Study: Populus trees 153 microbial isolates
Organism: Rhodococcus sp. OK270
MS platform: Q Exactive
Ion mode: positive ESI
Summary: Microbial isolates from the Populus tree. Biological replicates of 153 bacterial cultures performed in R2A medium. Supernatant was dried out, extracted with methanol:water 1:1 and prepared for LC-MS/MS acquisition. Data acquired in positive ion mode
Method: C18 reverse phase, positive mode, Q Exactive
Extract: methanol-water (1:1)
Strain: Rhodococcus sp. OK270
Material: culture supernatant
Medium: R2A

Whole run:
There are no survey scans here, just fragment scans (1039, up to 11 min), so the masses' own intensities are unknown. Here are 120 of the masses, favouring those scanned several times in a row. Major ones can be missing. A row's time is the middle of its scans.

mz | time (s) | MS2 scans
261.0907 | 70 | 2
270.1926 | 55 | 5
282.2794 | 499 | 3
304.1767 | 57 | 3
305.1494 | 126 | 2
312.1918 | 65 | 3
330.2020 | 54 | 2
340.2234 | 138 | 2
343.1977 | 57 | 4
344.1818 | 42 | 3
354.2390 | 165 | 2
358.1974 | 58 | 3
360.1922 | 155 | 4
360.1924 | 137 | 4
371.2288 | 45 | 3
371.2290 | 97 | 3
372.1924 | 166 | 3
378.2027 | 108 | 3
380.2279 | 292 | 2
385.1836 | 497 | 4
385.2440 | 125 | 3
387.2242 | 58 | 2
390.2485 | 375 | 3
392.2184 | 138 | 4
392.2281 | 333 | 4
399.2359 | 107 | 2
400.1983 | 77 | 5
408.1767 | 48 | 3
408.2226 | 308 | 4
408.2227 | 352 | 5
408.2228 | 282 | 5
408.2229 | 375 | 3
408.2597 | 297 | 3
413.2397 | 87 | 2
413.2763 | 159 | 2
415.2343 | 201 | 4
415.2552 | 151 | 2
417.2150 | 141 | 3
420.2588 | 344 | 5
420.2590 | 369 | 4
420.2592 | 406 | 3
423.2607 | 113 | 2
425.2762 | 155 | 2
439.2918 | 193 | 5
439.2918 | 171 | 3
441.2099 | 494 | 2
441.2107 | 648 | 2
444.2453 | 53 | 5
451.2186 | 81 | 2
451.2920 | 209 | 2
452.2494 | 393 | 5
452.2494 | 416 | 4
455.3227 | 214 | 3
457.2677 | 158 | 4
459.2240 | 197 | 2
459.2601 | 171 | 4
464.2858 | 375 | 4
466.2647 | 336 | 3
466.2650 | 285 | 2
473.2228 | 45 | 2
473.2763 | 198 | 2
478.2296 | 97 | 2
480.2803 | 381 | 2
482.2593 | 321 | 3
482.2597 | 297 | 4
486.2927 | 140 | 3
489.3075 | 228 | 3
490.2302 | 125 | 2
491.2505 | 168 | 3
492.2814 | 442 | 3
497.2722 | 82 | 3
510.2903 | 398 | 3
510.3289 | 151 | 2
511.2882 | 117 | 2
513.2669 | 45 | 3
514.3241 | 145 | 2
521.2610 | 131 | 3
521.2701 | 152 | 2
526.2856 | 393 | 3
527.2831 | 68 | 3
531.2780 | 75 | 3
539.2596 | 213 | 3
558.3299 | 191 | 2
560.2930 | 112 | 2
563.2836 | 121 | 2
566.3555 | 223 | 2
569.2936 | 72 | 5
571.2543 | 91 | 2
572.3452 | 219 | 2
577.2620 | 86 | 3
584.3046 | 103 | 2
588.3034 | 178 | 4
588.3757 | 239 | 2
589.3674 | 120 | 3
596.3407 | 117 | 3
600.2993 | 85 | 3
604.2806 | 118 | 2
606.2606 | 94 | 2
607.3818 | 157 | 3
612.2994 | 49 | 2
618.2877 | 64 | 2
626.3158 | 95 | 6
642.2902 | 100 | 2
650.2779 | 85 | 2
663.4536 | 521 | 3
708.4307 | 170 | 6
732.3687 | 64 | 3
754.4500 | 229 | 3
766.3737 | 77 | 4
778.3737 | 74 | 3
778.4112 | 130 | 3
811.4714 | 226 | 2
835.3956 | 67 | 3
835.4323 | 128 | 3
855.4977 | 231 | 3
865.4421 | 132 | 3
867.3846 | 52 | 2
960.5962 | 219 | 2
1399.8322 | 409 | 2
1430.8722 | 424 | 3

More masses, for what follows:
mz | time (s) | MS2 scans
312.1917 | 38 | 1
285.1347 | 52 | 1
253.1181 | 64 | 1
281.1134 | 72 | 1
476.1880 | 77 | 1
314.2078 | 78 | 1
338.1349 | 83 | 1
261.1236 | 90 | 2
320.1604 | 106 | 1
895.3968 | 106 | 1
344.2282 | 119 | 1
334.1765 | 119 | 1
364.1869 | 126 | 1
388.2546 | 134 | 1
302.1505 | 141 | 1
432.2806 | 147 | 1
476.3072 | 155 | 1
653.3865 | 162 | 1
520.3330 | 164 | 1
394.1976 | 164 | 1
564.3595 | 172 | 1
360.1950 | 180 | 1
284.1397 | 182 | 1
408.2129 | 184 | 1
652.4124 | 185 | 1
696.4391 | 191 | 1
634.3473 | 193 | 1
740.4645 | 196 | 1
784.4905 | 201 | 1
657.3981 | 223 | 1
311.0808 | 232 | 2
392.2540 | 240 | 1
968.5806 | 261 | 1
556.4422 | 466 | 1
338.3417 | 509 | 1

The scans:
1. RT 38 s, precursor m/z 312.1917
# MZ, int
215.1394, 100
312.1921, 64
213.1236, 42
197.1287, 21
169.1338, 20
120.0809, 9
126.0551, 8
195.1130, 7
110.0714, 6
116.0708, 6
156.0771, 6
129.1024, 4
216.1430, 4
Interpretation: Tentatively Pro-Pro-Val, CC(C)C(NC(=O)C1CCCN1C(=O)C1CCCN1)C(=O)O or a related isomer (C15H25N3O4, [M+H]+). Likely class: Polypeptides.
Chance of each structure for C15H25N3O4 [M+H]+:
  Pro-Pro-Val, CC(C)C(NC(=O)C1CCCN1C(=O)C1CCCN1)C(=O)O: 0.38
  Pro-Val-Pro, CC(C)C(NC(=O)C1CCCN1)C(=O)N1CCCC1C(=O)O: 0.05
  not listed: 0.57

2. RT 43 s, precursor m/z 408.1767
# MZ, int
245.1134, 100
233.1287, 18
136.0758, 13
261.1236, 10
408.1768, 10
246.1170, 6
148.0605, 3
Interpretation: Likely Tyr-Pro-Glu, NC(Cc1ccc(O)cc1)C(=O)N1CCCC1C(=O)NC(CCC(=O)O)C(=O)O or a close isomer (C19H25N3O7, [M+H]+).

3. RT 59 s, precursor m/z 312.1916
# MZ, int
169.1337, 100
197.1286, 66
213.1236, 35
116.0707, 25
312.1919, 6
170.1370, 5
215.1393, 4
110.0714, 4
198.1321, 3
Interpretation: Tentatively Pro-Val-Pro, CC(C)C(NC(=O)C1CCCN1)C(=O)N1CCCC1C(=O)O or a related isomer (C15H25N3O4, [M+H]+).
Chance of each structure for C15H25N3O4 [M+H]+:
  Pro-Val-Pro, CC(C)C(NC(=O)C1CCCN1)C(=O)N1CCCC1C(=O)O: 0.22
  Val-pro-pro, CC(C)C(N)C(=O)N1CCCC1C(=O)N1CCCC1C(=O)O: 0.11
  not listed: 0.67

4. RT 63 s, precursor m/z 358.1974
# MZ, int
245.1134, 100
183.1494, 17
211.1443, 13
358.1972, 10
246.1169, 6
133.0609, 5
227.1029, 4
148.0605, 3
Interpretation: Tentatively Ile-Pro-Glu, CCC(C)C(N)C(=O)N1CCCC1C(=O)NC(CCC(=O)O)C(=O)O or a related isomer (C16H27N3O6, [M+H]+).
Chance of each structure for C16H27N3O6 [M+H]+:
  Ile-Pro-Glu, CCC(C)C(N)C(=O)N1CCCC1C(=O)NC(CCC(=O)O)C(=O)O: 0.16
  Leu-Pro-Glu, CC(C)CC(N)C(=O)N1CCCC1C(=O)NC(CCC(=O)O)C(=O)O: 0.10
  not listed: 0.74

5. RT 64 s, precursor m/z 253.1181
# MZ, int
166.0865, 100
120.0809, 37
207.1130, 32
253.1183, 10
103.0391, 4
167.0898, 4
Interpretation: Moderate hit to Ser-phe, NC(CO)C(=O)NC(Cc1ccccc1)C(=O)O; C12H16N2O4 as [M+H]+. The formula is firmer than the structure.

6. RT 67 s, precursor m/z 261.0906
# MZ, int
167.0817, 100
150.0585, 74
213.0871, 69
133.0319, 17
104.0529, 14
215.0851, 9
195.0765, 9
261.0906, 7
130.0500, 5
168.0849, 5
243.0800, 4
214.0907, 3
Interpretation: Peaks explained: 167.0817 C8H11N2O2+, 150.0585 C5H12NO2S+. Level 2: PyroGlu-Met | C10H16N2O4S | [M+H]+ | CSCCC(NC(=O)C1CCC(=O)N1)C(=O)O

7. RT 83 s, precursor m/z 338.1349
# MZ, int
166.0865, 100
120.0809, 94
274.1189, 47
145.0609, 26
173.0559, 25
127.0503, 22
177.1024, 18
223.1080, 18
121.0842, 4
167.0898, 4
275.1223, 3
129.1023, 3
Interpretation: Precursor loses CH2O2 + H2O to 274.1189. Tentatively Asp-Gly-Phe, NC(CC(=O)O)C(=O)NCC(=O)NC(Cc1ccccc1)C(=O)O or a related isomer (C15H19N3O6, [M+H]+).

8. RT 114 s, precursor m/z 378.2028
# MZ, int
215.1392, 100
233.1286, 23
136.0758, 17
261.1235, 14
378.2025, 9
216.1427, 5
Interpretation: Likely Tyr-Pro-Val, CC(C)C(NC(=O)C1CCCN1C(=O)C(N)Cc1ccc(O)cc1)C(=O)O or a close isomer (C19H27N3O5, [M+H]+).

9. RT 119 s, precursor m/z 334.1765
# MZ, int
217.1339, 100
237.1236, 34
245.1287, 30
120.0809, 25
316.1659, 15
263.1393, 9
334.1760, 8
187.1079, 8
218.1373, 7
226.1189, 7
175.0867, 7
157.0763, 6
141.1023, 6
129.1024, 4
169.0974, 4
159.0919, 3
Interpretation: Precursor loses H2O to 316.1659. Assigned ions: 316.1659 C17H22N3O3+, 263.1393 C14H19N2O3+, 245.1287 C14H17N2O2+, 237.1236 C12H17N2O3+, 217.1339 C13H17N2O+, 120.0809 C8H10N+. Tentatively Pro-Phe-Ala, CC(NC(=O)C(Cc1ccccc1)NC(=O)C1CCCN1)C(=O)O or a related isomer (C17H23N3O4, [M+H]+). Likely class: Polypeptides.
Chance of each structure for C17H23N3O4 [M+H]+:
  Pro-Phe-Ala, CC(NC(=O)C(Cc1ccccc1)NC(=O)C1CCCN1)C(=O)O: 0.41
  not listed: 0.59

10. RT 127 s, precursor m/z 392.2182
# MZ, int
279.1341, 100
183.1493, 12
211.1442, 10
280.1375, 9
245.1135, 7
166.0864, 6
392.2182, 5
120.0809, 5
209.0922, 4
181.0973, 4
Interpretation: Tentatively Ile-Pro-Tyr, CCC(C)C(N)C(=O)N1CCCC1C(=O)NC(Cc1ccc(O)cc1)C(=O)O or a related isomer (C20H29N3O5, [M+H]+).
Chance of each structure for C20H29N3O5 [M+H]+:
  Ile-Pro-Tyr, CCC(C)C(N)C(=O)N1CCCC1C(=O)NC(Cc1ccc(O)cc1)C(=O)O: 0.16
  Leu-Pro-Tyr, CC(C)CC(N)C(=O)N1CCCC1C(=O)NC(Cc1ccc(O)cc1)C(=O)O: 0.11
  not listed: 0.73

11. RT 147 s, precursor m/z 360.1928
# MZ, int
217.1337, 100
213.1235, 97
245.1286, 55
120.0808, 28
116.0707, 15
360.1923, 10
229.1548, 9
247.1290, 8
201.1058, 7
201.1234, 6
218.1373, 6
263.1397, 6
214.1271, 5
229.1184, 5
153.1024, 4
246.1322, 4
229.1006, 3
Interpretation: Likely Phe-Pro-Pro, NC(Cc1ccccc1)C(=O)N1CCCC1C(=O)N1CCCC1C(=O)O or a close isomer (C19H25N3O4, [M+H]+).

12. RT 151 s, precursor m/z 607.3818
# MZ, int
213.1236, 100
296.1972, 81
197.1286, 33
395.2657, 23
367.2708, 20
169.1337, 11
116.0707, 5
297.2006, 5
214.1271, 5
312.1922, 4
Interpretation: Tentatively CC(C)C(NC(=O)C1CCCN1)C(=O)NC(C(=O)NC(C(=O)N1CCCC1C(=O)N1CCCC1C(=O)O)C(C)C)C(C)C or a related isomer (C30H50N6O7, [M+H]+).

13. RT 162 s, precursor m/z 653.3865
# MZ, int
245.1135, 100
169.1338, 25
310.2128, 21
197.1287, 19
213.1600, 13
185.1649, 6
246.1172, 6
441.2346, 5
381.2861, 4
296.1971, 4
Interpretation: Tentatively CC(C)CC(NC(=O)C(N)C(C)C)C(=O)N1CCCC1C(=O)NC(C(=O)N1CCCC1C(=O)NC(CCC(=O)O)C(=O)O)C(C)C or a related isomer (C31H52N6O9, [M+H]+).

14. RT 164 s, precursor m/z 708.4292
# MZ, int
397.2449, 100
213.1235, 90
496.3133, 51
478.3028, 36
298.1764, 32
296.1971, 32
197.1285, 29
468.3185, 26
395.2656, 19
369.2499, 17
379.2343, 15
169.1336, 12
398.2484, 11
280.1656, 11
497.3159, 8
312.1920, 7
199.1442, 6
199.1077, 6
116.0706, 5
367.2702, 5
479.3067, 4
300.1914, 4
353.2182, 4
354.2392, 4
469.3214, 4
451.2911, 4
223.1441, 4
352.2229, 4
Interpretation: Likely CC(C)C(NC(=O)C(NC(=O)C1CCCN1C(=O)C(N)C(C)O)C(C)C)C(=O)NC(C(=O)N1CCCC1C(=O)N1CCCC1C(=O)O)C(C)C or a close isomer (C34H57N7O9, [M+H]+).

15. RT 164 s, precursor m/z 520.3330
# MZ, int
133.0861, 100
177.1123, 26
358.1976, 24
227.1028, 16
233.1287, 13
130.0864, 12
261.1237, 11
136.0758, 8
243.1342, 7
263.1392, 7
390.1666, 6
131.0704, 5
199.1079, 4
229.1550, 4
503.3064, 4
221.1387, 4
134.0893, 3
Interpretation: Fragments: 177.1123 C8H17O4+, 133.0861 C6H13O3+. Likely undecaethylene glycol, OCCOCCOCCOCCOCCOCCOCCOCCOCCOCCOCCO or a close isomer (C22H46O12, [M+NH4]+).
Chance of each structure for C22H46O12 [M+NH4]+:
  undecaethylene glycol, OCCOCCOCCOCCOCCOCCOCCOCCOCCOCCOCCO: 0.39
  not listed: 0.61

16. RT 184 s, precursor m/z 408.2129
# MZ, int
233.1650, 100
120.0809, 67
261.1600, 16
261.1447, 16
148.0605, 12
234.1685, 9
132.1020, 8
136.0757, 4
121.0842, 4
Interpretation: Tentatively Phe-Leu-Glu, CC(C)CC(NC(=O)C(N)Cc1ccccc1)C(=O)NC(CCC(=O)O)C(=O)O or a related isomer (C20H29N3O6, [M+H]+).
Chance of each structure for C20H29N3O6 [M+H]+:
  Phe-Leu-Glu, CC(C)CC(NC(=O)C(N)Cc1ccccc1)C(=O)NC(CCC(=O)O)C(=O)O: 0.15
  Phe-Ile-Glu, CCC(C)C(NC(=O)C(N)Cc1ccccc1)C(=O)NC(CCC(=O)O)C(=O)O: 0.11
  Ile-Phe-Glu, CCC(C)C(N)C(=O)NC(Cc1ccccc1)C(=O)NC(CCC(=O)O)C(=O)O: 0.03
  not listed: 0.71

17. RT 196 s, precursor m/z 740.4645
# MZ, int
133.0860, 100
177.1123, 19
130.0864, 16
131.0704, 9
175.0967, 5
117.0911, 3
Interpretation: Likely HO-PEG16-OH, OCCOCCOCCOCCOCCOCCOCCOCCOCCOCCOCCOCCOCCOCCOCCOCCO or a close isomer (C32H66O17, [M+NH4]+).
Chance of each structure for C32H66O17 [M+NH4]+:
  HO-PEG16-OH, OCCOCCOCCOCCOCCOCCOCCOCCOCCOCCOCCOCCOCCOCCOCCOCCO: 0.48
  CCOC(O)COCCOCCOCCOCCOCCOCCOCCOCCOCCOCCOCCOCCOCCOCCO: 0.03
  not listed: 0.49

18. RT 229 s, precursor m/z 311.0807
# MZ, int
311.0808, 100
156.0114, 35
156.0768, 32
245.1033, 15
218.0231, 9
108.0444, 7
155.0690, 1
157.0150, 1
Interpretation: Peaks explained: 245.1033 C12H13N4O2+, 218.0231 C6H8N3O4S+, 156.0768 C6H10N3O2+, 156.0114 C6H6NO2S+, 108.0444 C6H6NO+. Level 2: Sulfadimethoxine | C12H14N4O4S | [M+H]+ | COc1cc(NS(=O)(=O)c2ccc(N)cc2)nc(OC)n1

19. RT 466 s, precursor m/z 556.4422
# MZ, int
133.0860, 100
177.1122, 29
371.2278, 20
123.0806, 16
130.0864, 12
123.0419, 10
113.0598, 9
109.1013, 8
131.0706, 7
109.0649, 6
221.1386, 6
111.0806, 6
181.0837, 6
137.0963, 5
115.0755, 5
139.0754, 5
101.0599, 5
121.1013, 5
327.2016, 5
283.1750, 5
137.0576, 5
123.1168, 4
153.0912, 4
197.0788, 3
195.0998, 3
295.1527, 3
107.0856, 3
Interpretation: Fragment formulas: 371.2278 C16H35O9+, 177.1122 C8H17O4+, 133.0860 C6H13O3+. Tentatively Octaethylene glycol monododecyl ether, CCCCCCCCCCCCOCCOCCOCCOCCOCCOCCOCCOCCO or a related isomer (C28H58O9, [M+NH4]+).

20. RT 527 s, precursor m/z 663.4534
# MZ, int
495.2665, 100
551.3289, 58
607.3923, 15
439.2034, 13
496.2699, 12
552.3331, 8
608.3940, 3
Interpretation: Losses: C4H8 (butene) to 607.3923. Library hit: Tris(2,4-di-tert-butylphenyl)phosphate; C42H63O4P; [M+H]+; CC(C)(C)c1ccc(OP(=O)(Oc2ccc(C(C)(C)C)cc2C(C)(C)C)Oc2ccc(C(C)(C)C)cc2C(C)(C)C)c(C(C)(C)C)c1. Stereochemistry is not determined.

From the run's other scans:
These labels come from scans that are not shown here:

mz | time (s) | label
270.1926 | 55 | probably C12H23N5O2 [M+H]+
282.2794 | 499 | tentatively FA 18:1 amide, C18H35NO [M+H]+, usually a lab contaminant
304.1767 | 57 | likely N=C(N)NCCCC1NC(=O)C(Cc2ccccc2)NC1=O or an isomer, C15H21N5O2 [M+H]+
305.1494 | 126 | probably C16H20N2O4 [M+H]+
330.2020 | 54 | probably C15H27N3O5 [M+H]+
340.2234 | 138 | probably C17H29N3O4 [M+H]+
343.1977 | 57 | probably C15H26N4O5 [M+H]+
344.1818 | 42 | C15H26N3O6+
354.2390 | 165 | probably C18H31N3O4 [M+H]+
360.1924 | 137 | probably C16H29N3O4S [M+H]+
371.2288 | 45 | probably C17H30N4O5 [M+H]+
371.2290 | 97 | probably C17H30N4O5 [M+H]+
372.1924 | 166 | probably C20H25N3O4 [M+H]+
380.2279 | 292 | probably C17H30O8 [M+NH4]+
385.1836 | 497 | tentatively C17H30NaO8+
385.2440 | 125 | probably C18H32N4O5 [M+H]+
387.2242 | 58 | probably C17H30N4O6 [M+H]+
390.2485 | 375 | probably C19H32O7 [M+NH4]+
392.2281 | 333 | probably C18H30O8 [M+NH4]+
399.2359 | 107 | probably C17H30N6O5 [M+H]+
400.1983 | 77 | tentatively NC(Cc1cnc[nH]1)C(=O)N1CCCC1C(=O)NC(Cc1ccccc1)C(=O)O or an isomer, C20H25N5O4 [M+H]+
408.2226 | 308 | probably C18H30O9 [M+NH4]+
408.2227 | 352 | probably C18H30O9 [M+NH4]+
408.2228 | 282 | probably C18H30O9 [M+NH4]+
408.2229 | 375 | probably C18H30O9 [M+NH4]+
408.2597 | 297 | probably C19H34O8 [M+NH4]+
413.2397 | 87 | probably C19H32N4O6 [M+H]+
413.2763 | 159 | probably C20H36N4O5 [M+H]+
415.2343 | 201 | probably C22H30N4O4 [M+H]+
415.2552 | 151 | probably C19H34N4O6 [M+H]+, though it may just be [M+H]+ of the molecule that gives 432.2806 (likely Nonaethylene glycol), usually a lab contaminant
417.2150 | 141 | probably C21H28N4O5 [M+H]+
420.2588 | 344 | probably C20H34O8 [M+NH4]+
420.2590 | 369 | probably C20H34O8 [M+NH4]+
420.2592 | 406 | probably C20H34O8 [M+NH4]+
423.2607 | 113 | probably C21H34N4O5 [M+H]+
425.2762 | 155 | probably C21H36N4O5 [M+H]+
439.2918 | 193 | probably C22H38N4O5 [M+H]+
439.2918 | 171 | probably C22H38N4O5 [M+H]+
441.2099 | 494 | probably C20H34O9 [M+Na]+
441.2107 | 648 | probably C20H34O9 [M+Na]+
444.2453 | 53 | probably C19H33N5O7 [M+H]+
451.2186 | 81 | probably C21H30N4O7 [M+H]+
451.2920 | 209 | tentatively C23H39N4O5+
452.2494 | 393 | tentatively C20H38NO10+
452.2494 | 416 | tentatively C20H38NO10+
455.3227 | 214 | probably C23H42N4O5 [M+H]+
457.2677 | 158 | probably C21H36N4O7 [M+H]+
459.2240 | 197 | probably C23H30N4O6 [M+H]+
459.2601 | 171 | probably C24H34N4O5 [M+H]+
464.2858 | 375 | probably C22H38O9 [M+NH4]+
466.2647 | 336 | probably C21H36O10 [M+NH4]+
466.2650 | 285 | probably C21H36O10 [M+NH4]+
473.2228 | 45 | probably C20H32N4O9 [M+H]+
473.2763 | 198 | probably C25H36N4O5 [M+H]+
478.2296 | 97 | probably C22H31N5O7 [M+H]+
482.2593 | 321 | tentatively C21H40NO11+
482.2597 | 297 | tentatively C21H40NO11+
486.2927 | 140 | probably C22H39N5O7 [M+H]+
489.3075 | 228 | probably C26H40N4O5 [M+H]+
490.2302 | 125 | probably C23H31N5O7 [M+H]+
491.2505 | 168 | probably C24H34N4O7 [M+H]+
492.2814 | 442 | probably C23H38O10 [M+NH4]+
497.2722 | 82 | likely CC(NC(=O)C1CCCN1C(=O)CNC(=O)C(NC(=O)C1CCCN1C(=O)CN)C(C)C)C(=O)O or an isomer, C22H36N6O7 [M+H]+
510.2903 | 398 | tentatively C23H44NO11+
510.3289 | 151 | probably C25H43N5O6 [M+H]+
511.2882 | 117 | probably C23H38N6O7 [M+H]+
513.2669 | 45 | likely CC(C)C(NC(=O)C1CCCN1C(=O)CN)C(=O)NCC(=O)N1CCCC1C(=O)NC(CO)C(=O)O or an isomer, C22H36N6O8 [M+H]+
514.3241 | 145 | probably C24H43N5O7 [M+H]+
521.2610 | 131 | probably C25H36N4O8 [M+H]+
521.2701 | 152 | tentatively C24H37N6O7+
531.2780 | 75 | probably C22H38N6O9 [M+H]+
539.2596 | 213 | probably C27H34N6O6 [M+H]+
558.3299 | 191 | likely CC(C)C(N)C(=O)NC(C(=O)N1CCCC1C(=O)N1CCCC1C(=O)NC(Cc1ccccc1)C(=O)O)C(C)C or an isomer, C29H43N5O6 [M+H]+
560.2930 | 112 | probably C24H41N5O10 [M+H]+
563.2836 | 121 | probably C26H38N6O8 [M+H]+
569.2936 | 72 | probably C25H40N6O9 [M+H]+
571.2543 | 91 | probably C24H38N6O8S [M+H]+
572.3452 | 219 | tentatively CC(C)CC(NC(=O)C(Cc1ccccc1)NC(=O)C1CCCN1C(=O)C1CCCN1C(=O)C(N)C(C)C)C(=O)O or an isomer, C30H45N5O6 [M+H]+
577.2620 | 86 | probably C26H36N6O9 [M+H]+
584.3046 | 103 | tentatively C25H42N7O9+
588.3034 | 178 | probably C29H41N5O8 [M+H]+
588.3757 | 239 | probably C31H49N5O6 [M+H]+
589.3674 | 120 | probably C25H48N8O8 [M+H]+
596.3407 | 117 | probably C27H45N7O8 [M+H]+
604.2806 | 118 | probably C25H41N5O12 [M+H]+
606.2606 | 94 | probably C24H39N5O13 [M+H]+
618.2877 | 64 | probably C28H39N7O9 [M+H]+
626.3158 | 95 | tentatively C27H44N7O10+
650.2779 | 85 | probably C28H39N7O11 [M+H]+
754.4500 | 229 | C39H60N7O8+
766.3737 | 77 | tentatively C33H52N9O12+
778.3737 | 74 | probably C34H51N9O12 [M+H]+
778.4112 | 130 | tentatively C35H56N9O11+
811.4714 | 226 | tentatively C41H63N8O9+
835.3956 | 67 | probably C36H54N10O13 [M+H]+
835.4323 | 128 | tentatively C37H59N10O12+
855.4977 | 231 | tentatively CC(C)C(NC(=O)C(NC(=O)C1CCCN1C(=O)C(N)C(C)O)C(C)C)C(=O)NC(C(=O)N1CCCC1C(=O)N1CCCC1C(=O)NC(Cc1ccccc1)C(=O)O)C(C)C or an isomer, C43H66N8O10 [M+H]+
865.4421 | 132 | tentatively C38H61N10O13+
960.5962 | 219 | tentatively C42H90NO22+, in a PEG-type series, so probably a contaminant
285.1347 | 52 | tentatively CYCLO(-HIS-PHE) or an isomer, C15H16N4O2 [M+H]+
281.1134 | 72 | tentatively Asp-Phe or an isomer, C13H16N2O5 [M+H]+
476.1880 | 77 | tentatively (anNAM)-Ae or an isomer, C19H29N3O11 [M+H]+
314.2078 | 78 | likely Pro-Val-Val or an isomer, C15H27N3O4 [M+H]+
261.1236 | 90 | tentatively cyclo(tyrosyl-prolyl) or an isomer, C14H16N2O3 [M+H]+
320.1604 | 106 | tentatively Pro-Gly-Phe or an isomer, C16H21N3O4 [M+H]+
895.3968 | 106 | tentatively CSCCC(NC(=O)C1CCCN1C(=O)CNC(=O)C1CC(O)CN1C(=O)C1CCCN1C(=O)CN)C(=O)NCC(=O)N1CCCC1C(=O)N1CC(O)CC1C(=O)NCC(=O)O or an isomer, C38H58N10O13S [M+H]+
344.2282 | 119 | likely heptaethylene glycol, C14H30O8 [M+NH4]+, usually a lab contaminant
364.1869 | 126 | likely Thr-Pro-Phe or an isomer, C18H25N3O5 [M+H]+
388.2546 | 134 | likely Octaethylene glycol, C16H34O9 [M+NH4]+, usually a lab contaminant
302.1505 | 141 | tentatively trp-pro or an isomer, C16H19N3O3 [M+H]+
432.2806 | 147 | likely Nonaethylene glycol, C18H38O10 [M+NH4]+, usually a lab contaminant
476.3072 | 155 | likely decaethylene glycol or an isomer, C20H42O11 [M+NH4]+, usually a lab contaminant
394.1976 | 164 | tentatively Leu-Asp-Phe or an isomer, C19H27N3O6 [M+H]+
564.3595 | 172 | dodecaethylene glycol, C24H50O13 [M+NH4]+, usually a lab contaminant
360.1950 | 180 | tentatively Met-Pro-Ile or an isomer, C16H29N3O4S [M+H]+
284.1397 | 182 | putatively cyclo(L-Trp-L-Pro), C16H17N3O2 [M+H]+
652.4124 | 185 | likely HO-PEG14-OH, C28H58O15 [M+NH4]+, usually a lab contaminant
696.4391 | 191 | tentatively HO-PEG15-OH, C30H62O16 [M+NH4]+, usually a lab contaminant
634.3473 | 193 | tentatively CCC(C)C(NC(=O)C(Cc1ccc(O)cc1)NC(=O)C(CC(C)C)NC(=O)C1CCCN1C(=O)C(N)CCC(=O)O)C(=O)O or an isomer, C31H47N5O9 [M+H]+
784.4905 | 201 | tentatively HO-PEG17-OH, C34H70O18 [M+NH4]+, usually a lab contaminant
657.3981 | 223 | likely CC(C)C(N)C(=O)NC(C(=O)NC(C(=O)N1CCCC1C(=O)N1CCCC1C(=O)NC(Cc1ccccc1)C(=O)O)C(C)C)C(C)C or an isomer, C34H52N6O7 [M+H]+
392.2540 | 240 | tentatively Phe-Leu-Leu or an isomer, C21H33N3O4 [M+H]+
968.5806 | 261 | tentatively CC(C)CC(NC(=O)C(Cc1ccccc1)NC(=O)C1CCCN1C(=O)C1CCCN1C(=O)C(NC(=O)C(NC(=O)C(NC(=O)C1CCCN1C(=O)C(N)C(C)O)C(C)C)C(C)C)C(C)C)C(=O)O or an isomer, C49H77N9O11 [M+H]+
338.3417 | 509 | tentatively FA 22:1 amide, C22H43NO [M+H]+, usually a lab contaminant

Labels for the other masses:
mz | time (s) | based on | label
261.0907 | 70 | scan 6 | putatively PyroGlu-Met, C10H16N2O4S [M+H]+
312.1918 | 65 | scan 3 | tentatively Pro-Val-Pro or an isomer, C15H25N3O4 [M+H]+
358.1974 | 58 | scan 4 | tentatively Ile-Pro-Glu or an isomer, C16H27N3O6 [M+H]+
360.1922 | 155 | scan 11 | likely Phe-Pro-Pro or an isomer, C19H25N3O4 [M+H]+
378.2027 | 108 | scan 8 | likely Tyr-Pro-Val or an isomer, C19H27N3O5 [M+H]+
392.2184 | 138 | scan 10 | tentatively Ile-Pro-Tyr or an isomer, C20H29N3O5 [M+H]+
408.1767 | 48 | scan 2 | likely Tyr-Pro-Glu or an isomer, C19H25N3O7 [M+H]+
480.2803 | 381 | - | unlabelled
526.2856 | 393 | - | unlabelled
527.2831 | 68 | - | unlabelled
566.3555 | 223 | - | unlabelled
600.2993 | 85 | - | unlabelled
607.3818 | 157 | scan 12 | tentatively CC(C)C(NC(=O)C1CCCN1)C(=O)NC(C(=O)NC(C(=O)N1CCCC1C(=O)N1CCCC1C(=O)O)C(C)C)C(C)C or an isomer, C30H50N6O7 [M+H]+
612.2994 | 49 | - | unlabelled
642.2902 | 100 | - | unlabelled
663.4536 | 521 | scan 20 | putatively Tris(2,4-di-tert-butylphenyl)phosphate, C42H63O4P [M+H]+, usually a lab contaminant
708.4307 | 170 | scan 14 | likely CC(C)C(NC(=O)C(NC(=O)C1CCCN1C(=O)C(N)C(C)O)C(C)C)C(=O)NC(C(=O)N1CCCC1C(=O)N1CCCC1C(=O)O)C(C)C or an isomer, C34H57N7O9 [M+H]+
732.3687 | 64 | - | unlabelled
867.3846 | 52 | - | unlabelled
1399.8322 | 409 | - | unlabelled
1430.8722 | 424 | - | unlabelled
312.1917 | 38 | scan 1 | tentatively Pro-Pro-Val or an isomer, C15H25N3O4 [M+H]+
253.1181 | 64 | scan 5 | tentatively Ser-phe or an isomer, C12H16N2O4 [M+H]+
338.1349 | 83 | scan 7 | tentatively Asp-Gly-Phe or an isomer, C15H19N3O6 [M+H]+
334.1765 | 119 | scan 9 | tentatively Pro-Phe-Ala or an isomer, C17H23N3O4 [M+H]+
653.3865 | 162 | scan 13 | tentatively CC(C)CC(NC(=O)C(N)C(C)C)C(=O)N1CCCC1C(=O)NC(C(=O)N1CCCC1C(=O)NC(CCC(=O)O)C(=O)O)C(C)C or an isomer, C31H52N6O9 [M+H]+
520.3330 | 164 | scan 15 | likely undecaethylene glycol or an isomer, C22H46O12 [M+NH4]+, usually a lab contaminant
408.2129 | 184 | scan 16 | tentatively Phe-Leu-Glu or an isomer, C20H29N3O6 [M+H]+
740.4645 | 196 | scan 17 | likely HO-PEG16-OH or an isomer, C32H66O17 [M+NH4]+, usually a lab contaminant
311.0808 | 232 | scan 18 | putatively Sulfadimethoxine, C12H14N4O4S [M+H]+, often an added standard
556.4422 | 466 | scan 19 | tentatively Octaethylene glycol monododecyl ether or an isomer, C28H58O9 [M+NH4]+, usually a lab contaminant

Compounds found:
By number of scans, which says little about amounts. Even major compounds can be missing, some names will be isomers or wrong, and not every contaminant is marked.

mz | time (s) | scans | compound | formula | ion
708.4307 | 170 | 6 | likely CC(C)C(NC(=O)C(NC(=O)C1CCCN1C(=O)C(N)C(C)O)C(C)C)C(=O)NC(C(=O)N1CCCC1C(=O)N1CCCC1C(=O)O)C(C)C or an isomer | C34H57N7O9 | [M+H]+
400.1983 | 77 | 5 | tentatively NC(Cc1cnc[nH]1)C(=O)N1CCCC1C(=O)NC(Cc1ccccc1)C(=O)O or an isomer | C20H25N5O4 | [M+H]+
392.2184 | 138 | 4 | tentatively Ile-Pro-Tyr or an isomer | C20H29N3O5 | [M+H]+
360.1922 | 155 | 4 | likely Phe-Pro-Pro or an isomer | C19H25N3O4 | [M+H]+
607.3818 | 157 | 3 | tentatively CC(C)C(NC(=O)C1CCCN1)C(=O)NC(C(=O)NC(C(=O)N1CCCC1C(=O)N1CCCC1C(=O)O)C(C)C)C(C)C or an isomer | C30H50N6O7 | [M+H]+
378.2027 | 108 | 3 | likely Tyr-Pro-Val or an isomer | C19H27N3O5 | [M+H]+
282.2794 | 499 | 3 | tentatively FA 18:1 amide, usually a lab contaminant | C18H35NO | [M+H]+
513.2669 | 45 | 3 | likely CC(C)C(NC(=O)C1CCCN1C(=O)CN)C(=O)NCC(=O)N1CCCC1C(=O)NC(CO)C(=O)O or an isomer | C22H36N6O8 | [M+H]+
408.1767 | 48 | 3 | likely Tyr-Pro-Glu or an isomer | C19H25N3O7 | [M+H]+
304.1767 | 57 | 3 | likely N=C(N)NCCCC1NC(=O)C(Cc2ccccc2)NC1=O or an isomer | C15H21N5O2 | [M+H]+
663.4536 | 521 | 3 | putatively Tris(2,4-di-tert-butylphenyl)phosphate, usually a lab contaminant | C42H63O4P | [M+H]+
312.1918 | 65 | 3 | tentatively Pro-Val-Pro or an isomer | C15H25N3O4 | [M+H]+
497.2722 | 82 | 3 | likely CC(NC(=O)C1CCCN1C(=O)CNC(=O)C(NC(=O)C1CCCN1C(=O)CN)C(C)C)C(=O)O or an isomer | C22H36N6O7 | [M+H]+
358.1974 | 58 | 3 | tentatively Ile-Pro-Glu or an isomer | C16H27N3O6 | [M+H]+
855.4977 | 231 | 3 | tentatively CC(C)C(NC(=O)C(NC(=O)C1CCCN1C(=O)C(N)C(C)O)C(C)C)C(=O)NC(C(=O)N1CCCC1C(=O)N1CCCC1C(=O)NC(Cc1ccccc1)C(=O)O)C(C)C or an isomer | C43H66N8O10 | [M+H]+
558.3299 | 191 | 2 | likely CC(C)C(N)C(=O)NC(C(=O)N1CCCC1C(=O)N1CCCC1C(=O)NC(Cc1ccccc1)C(=O)O)C(C)C or an isomer | C29H43N5O6 | [M+H]+
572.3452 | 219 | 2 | tentatively CC(C)CC(NC(=O)C(Cc1ccccc1)NC(=O)C1CCCN1C(=O)C1CCCN1C(=O)C(N)C(C)C)C(=O)O or an isomer | C30H45N5O6 | [M+H]+
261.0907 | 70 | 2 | putatively PyroGlu-Met | C10H16N2O4S | [M+H]+
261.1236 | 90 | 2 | tentatively cyclo(tyrosyl-prolyl) or an isomer | C14H16N2O3 | [M+H]+
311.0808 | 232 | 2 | putatively Sulfadimethoxine, often an added standard | C12H14N4O4S | [M+H]+
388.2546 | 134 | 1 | likely Octaethylene glycol, usually a lab contaminant | C16H34O9 | [M+NH4]+
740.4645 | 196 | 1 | likely HO-PEG16-OH or an isomer, usually a lab contaminant | C32H66O17 | [M+NH4]+
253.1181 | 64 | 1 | tentatively Ser-phe or an isomer | C12H16N2O4 | [M+H]+
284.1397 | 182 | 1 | putatively cyclo(L-Trp-L-Pro) | C16H17N3O2 | [M+H]+
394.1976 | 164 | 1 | tentatively Leu-Asp-Phe or an isomer | C19H27N3O6 | [M+H]+
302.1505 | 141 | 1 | tentatively trp-pro or an isomer | C16H19N3O3 | [M+H]+
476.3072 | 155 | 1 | likely decaethylene glycol or an isomer, usually a lab contaminant | C20H42O11 | [M+NH4]+
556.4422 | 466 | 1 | tentatively Octaethylene glycol monododecyl ether or an isomer, usually a lab contaminant | C28H58O9 | [M+NH4]+
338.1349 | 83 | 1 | tentatively Asp-Gly-Phe or an isomer | C15H19N3O6 | [M+H]+
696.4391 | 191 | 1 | tentatively HO-PEG15-OH, usually a lab contaminant | C30H62O16 | [M+NH4]+
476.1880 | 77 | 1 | tentatively (anNAM)-Ae or an isomer | C19H29N3O11 | [M+H]+
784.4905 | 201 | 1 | tentatively HO-PEG17-OH, usually a lab contaminant | C34H70O18 | [M+NH4]+
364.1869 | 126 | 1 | likely Thr-Pro-Phe or an isomer | C18H25N3O5 | [M+H]+
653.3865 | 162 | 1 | tentatively CC(C)CC(NC(=O)C(N)C(C)C)C(=O)N1CCCC1C(=O)NC(C(=O)N1CCCC1C(=O)NC(CCC(=O)O)C(=O)O)C(C)C or an isomer | C31H52N6O9 | [M+H]+
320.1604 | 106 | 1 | tentatively Pro-Gly-Phe or an isomer | C16H21N3O4 | [M+H]+
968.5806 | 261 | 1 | tentatively CC(C)CC(NC(=O)C(Cc1ccccc1)NC(=O)C1CCCN1C(=O)C1CCCN1C(=O)C(NC(=O)C(NC(=O)C(NC(=O)C1CCCN1C(=O)C(N)C(C)O)C(C)C)C(C)C)C(C)C)C(=O)O or an isomer | C49H77N9O11 | [M+H]+
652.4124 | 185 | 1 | likely HO-PEG14-OH, usually a lab contaminant | C28H58O15 | [M+NH4]+
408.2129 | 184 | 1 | tentatively Phe-Leu-Glu or an isomer | C20H29N3O6 | [M+H]+
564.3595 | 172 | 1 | dodecaethylene glycol, usually a lab contaminant | C24H50O13 | [M+NH4]+
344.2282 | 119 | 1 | likely heptaethylene glycol, usually a lab contaminant | C14H30O8 | [M+NH4]+
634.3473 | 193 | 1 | tentatively CCC(C)C(NC(=O)C(Cc1ccc(O)cc1)NC(=O)C(CC(C)C)NC(=O)C1CCCN1C(=O)C(N)CCC(=O)O)C(=O)O or an isomer | C31H47N5O9 | [M+H]+
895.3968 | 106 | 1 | tentatively CSCCC(NC(=O)C1CCCN1C(=O)CNC(=O)C1CC(O)CN1C(=O)C1CCCN1C(=O)CN)C(=O)NCC(=O)N1CCCC1C(=O)N1CC(O)CC1C(=O)NCC(=O)O or an isomer | C38H58N10O13S | [M+H]+
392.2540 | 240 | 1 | tentatively Phe-Leu-Leu or an isomer | C21H33N3O4 | [M+H]+
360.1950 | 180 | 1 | tentatively Met-Pro-Ile or an isomer | C16H29N3O4S | [M+H]+
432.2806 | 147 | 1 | likely Nonaethylene glycol, usually a lab contaminant | C18H38O10 | [M+NH4]+
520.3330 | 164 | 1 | likely undecaethylene glycol or an isomer, usually a lab contaminant | C22H46O12 | [M+NH4]+
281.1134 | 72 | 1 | tentatively Asp-Phe or an isomer | C13H16N2O5 | [M+H]+
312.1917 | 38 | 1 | tentatively Pro-Pro-Val or an isomer | C15H25N3O4 | [M+H]+
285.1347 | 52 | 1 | tentatively CYCLO(-HIS-PHE) or an isomer | C15H16N4O2 | [M+H]+
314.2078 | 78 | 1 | likely Pro-Val-Val or an isomer | C15H27N3O4 | [M+H]+
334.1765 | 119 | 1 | tentatively Pro-Phe-Ala or an isomer | C17H23N3O4 | [M+H]+
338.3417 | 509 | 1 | tentatively FA 22:1 amide, usually a lab contaminant | C22H43NO | [M+H]+
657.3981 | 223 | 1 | likely CC(C)C(N)C(=O)NC(C(=O)NC(C(=O)N1CCCC1C(=O)N1CCCC1C(=O)NC(Cc1ccccc1)C(=O)O)C(C)C)C(C)C or an isomer | C34H52N6O7 | [M+H]+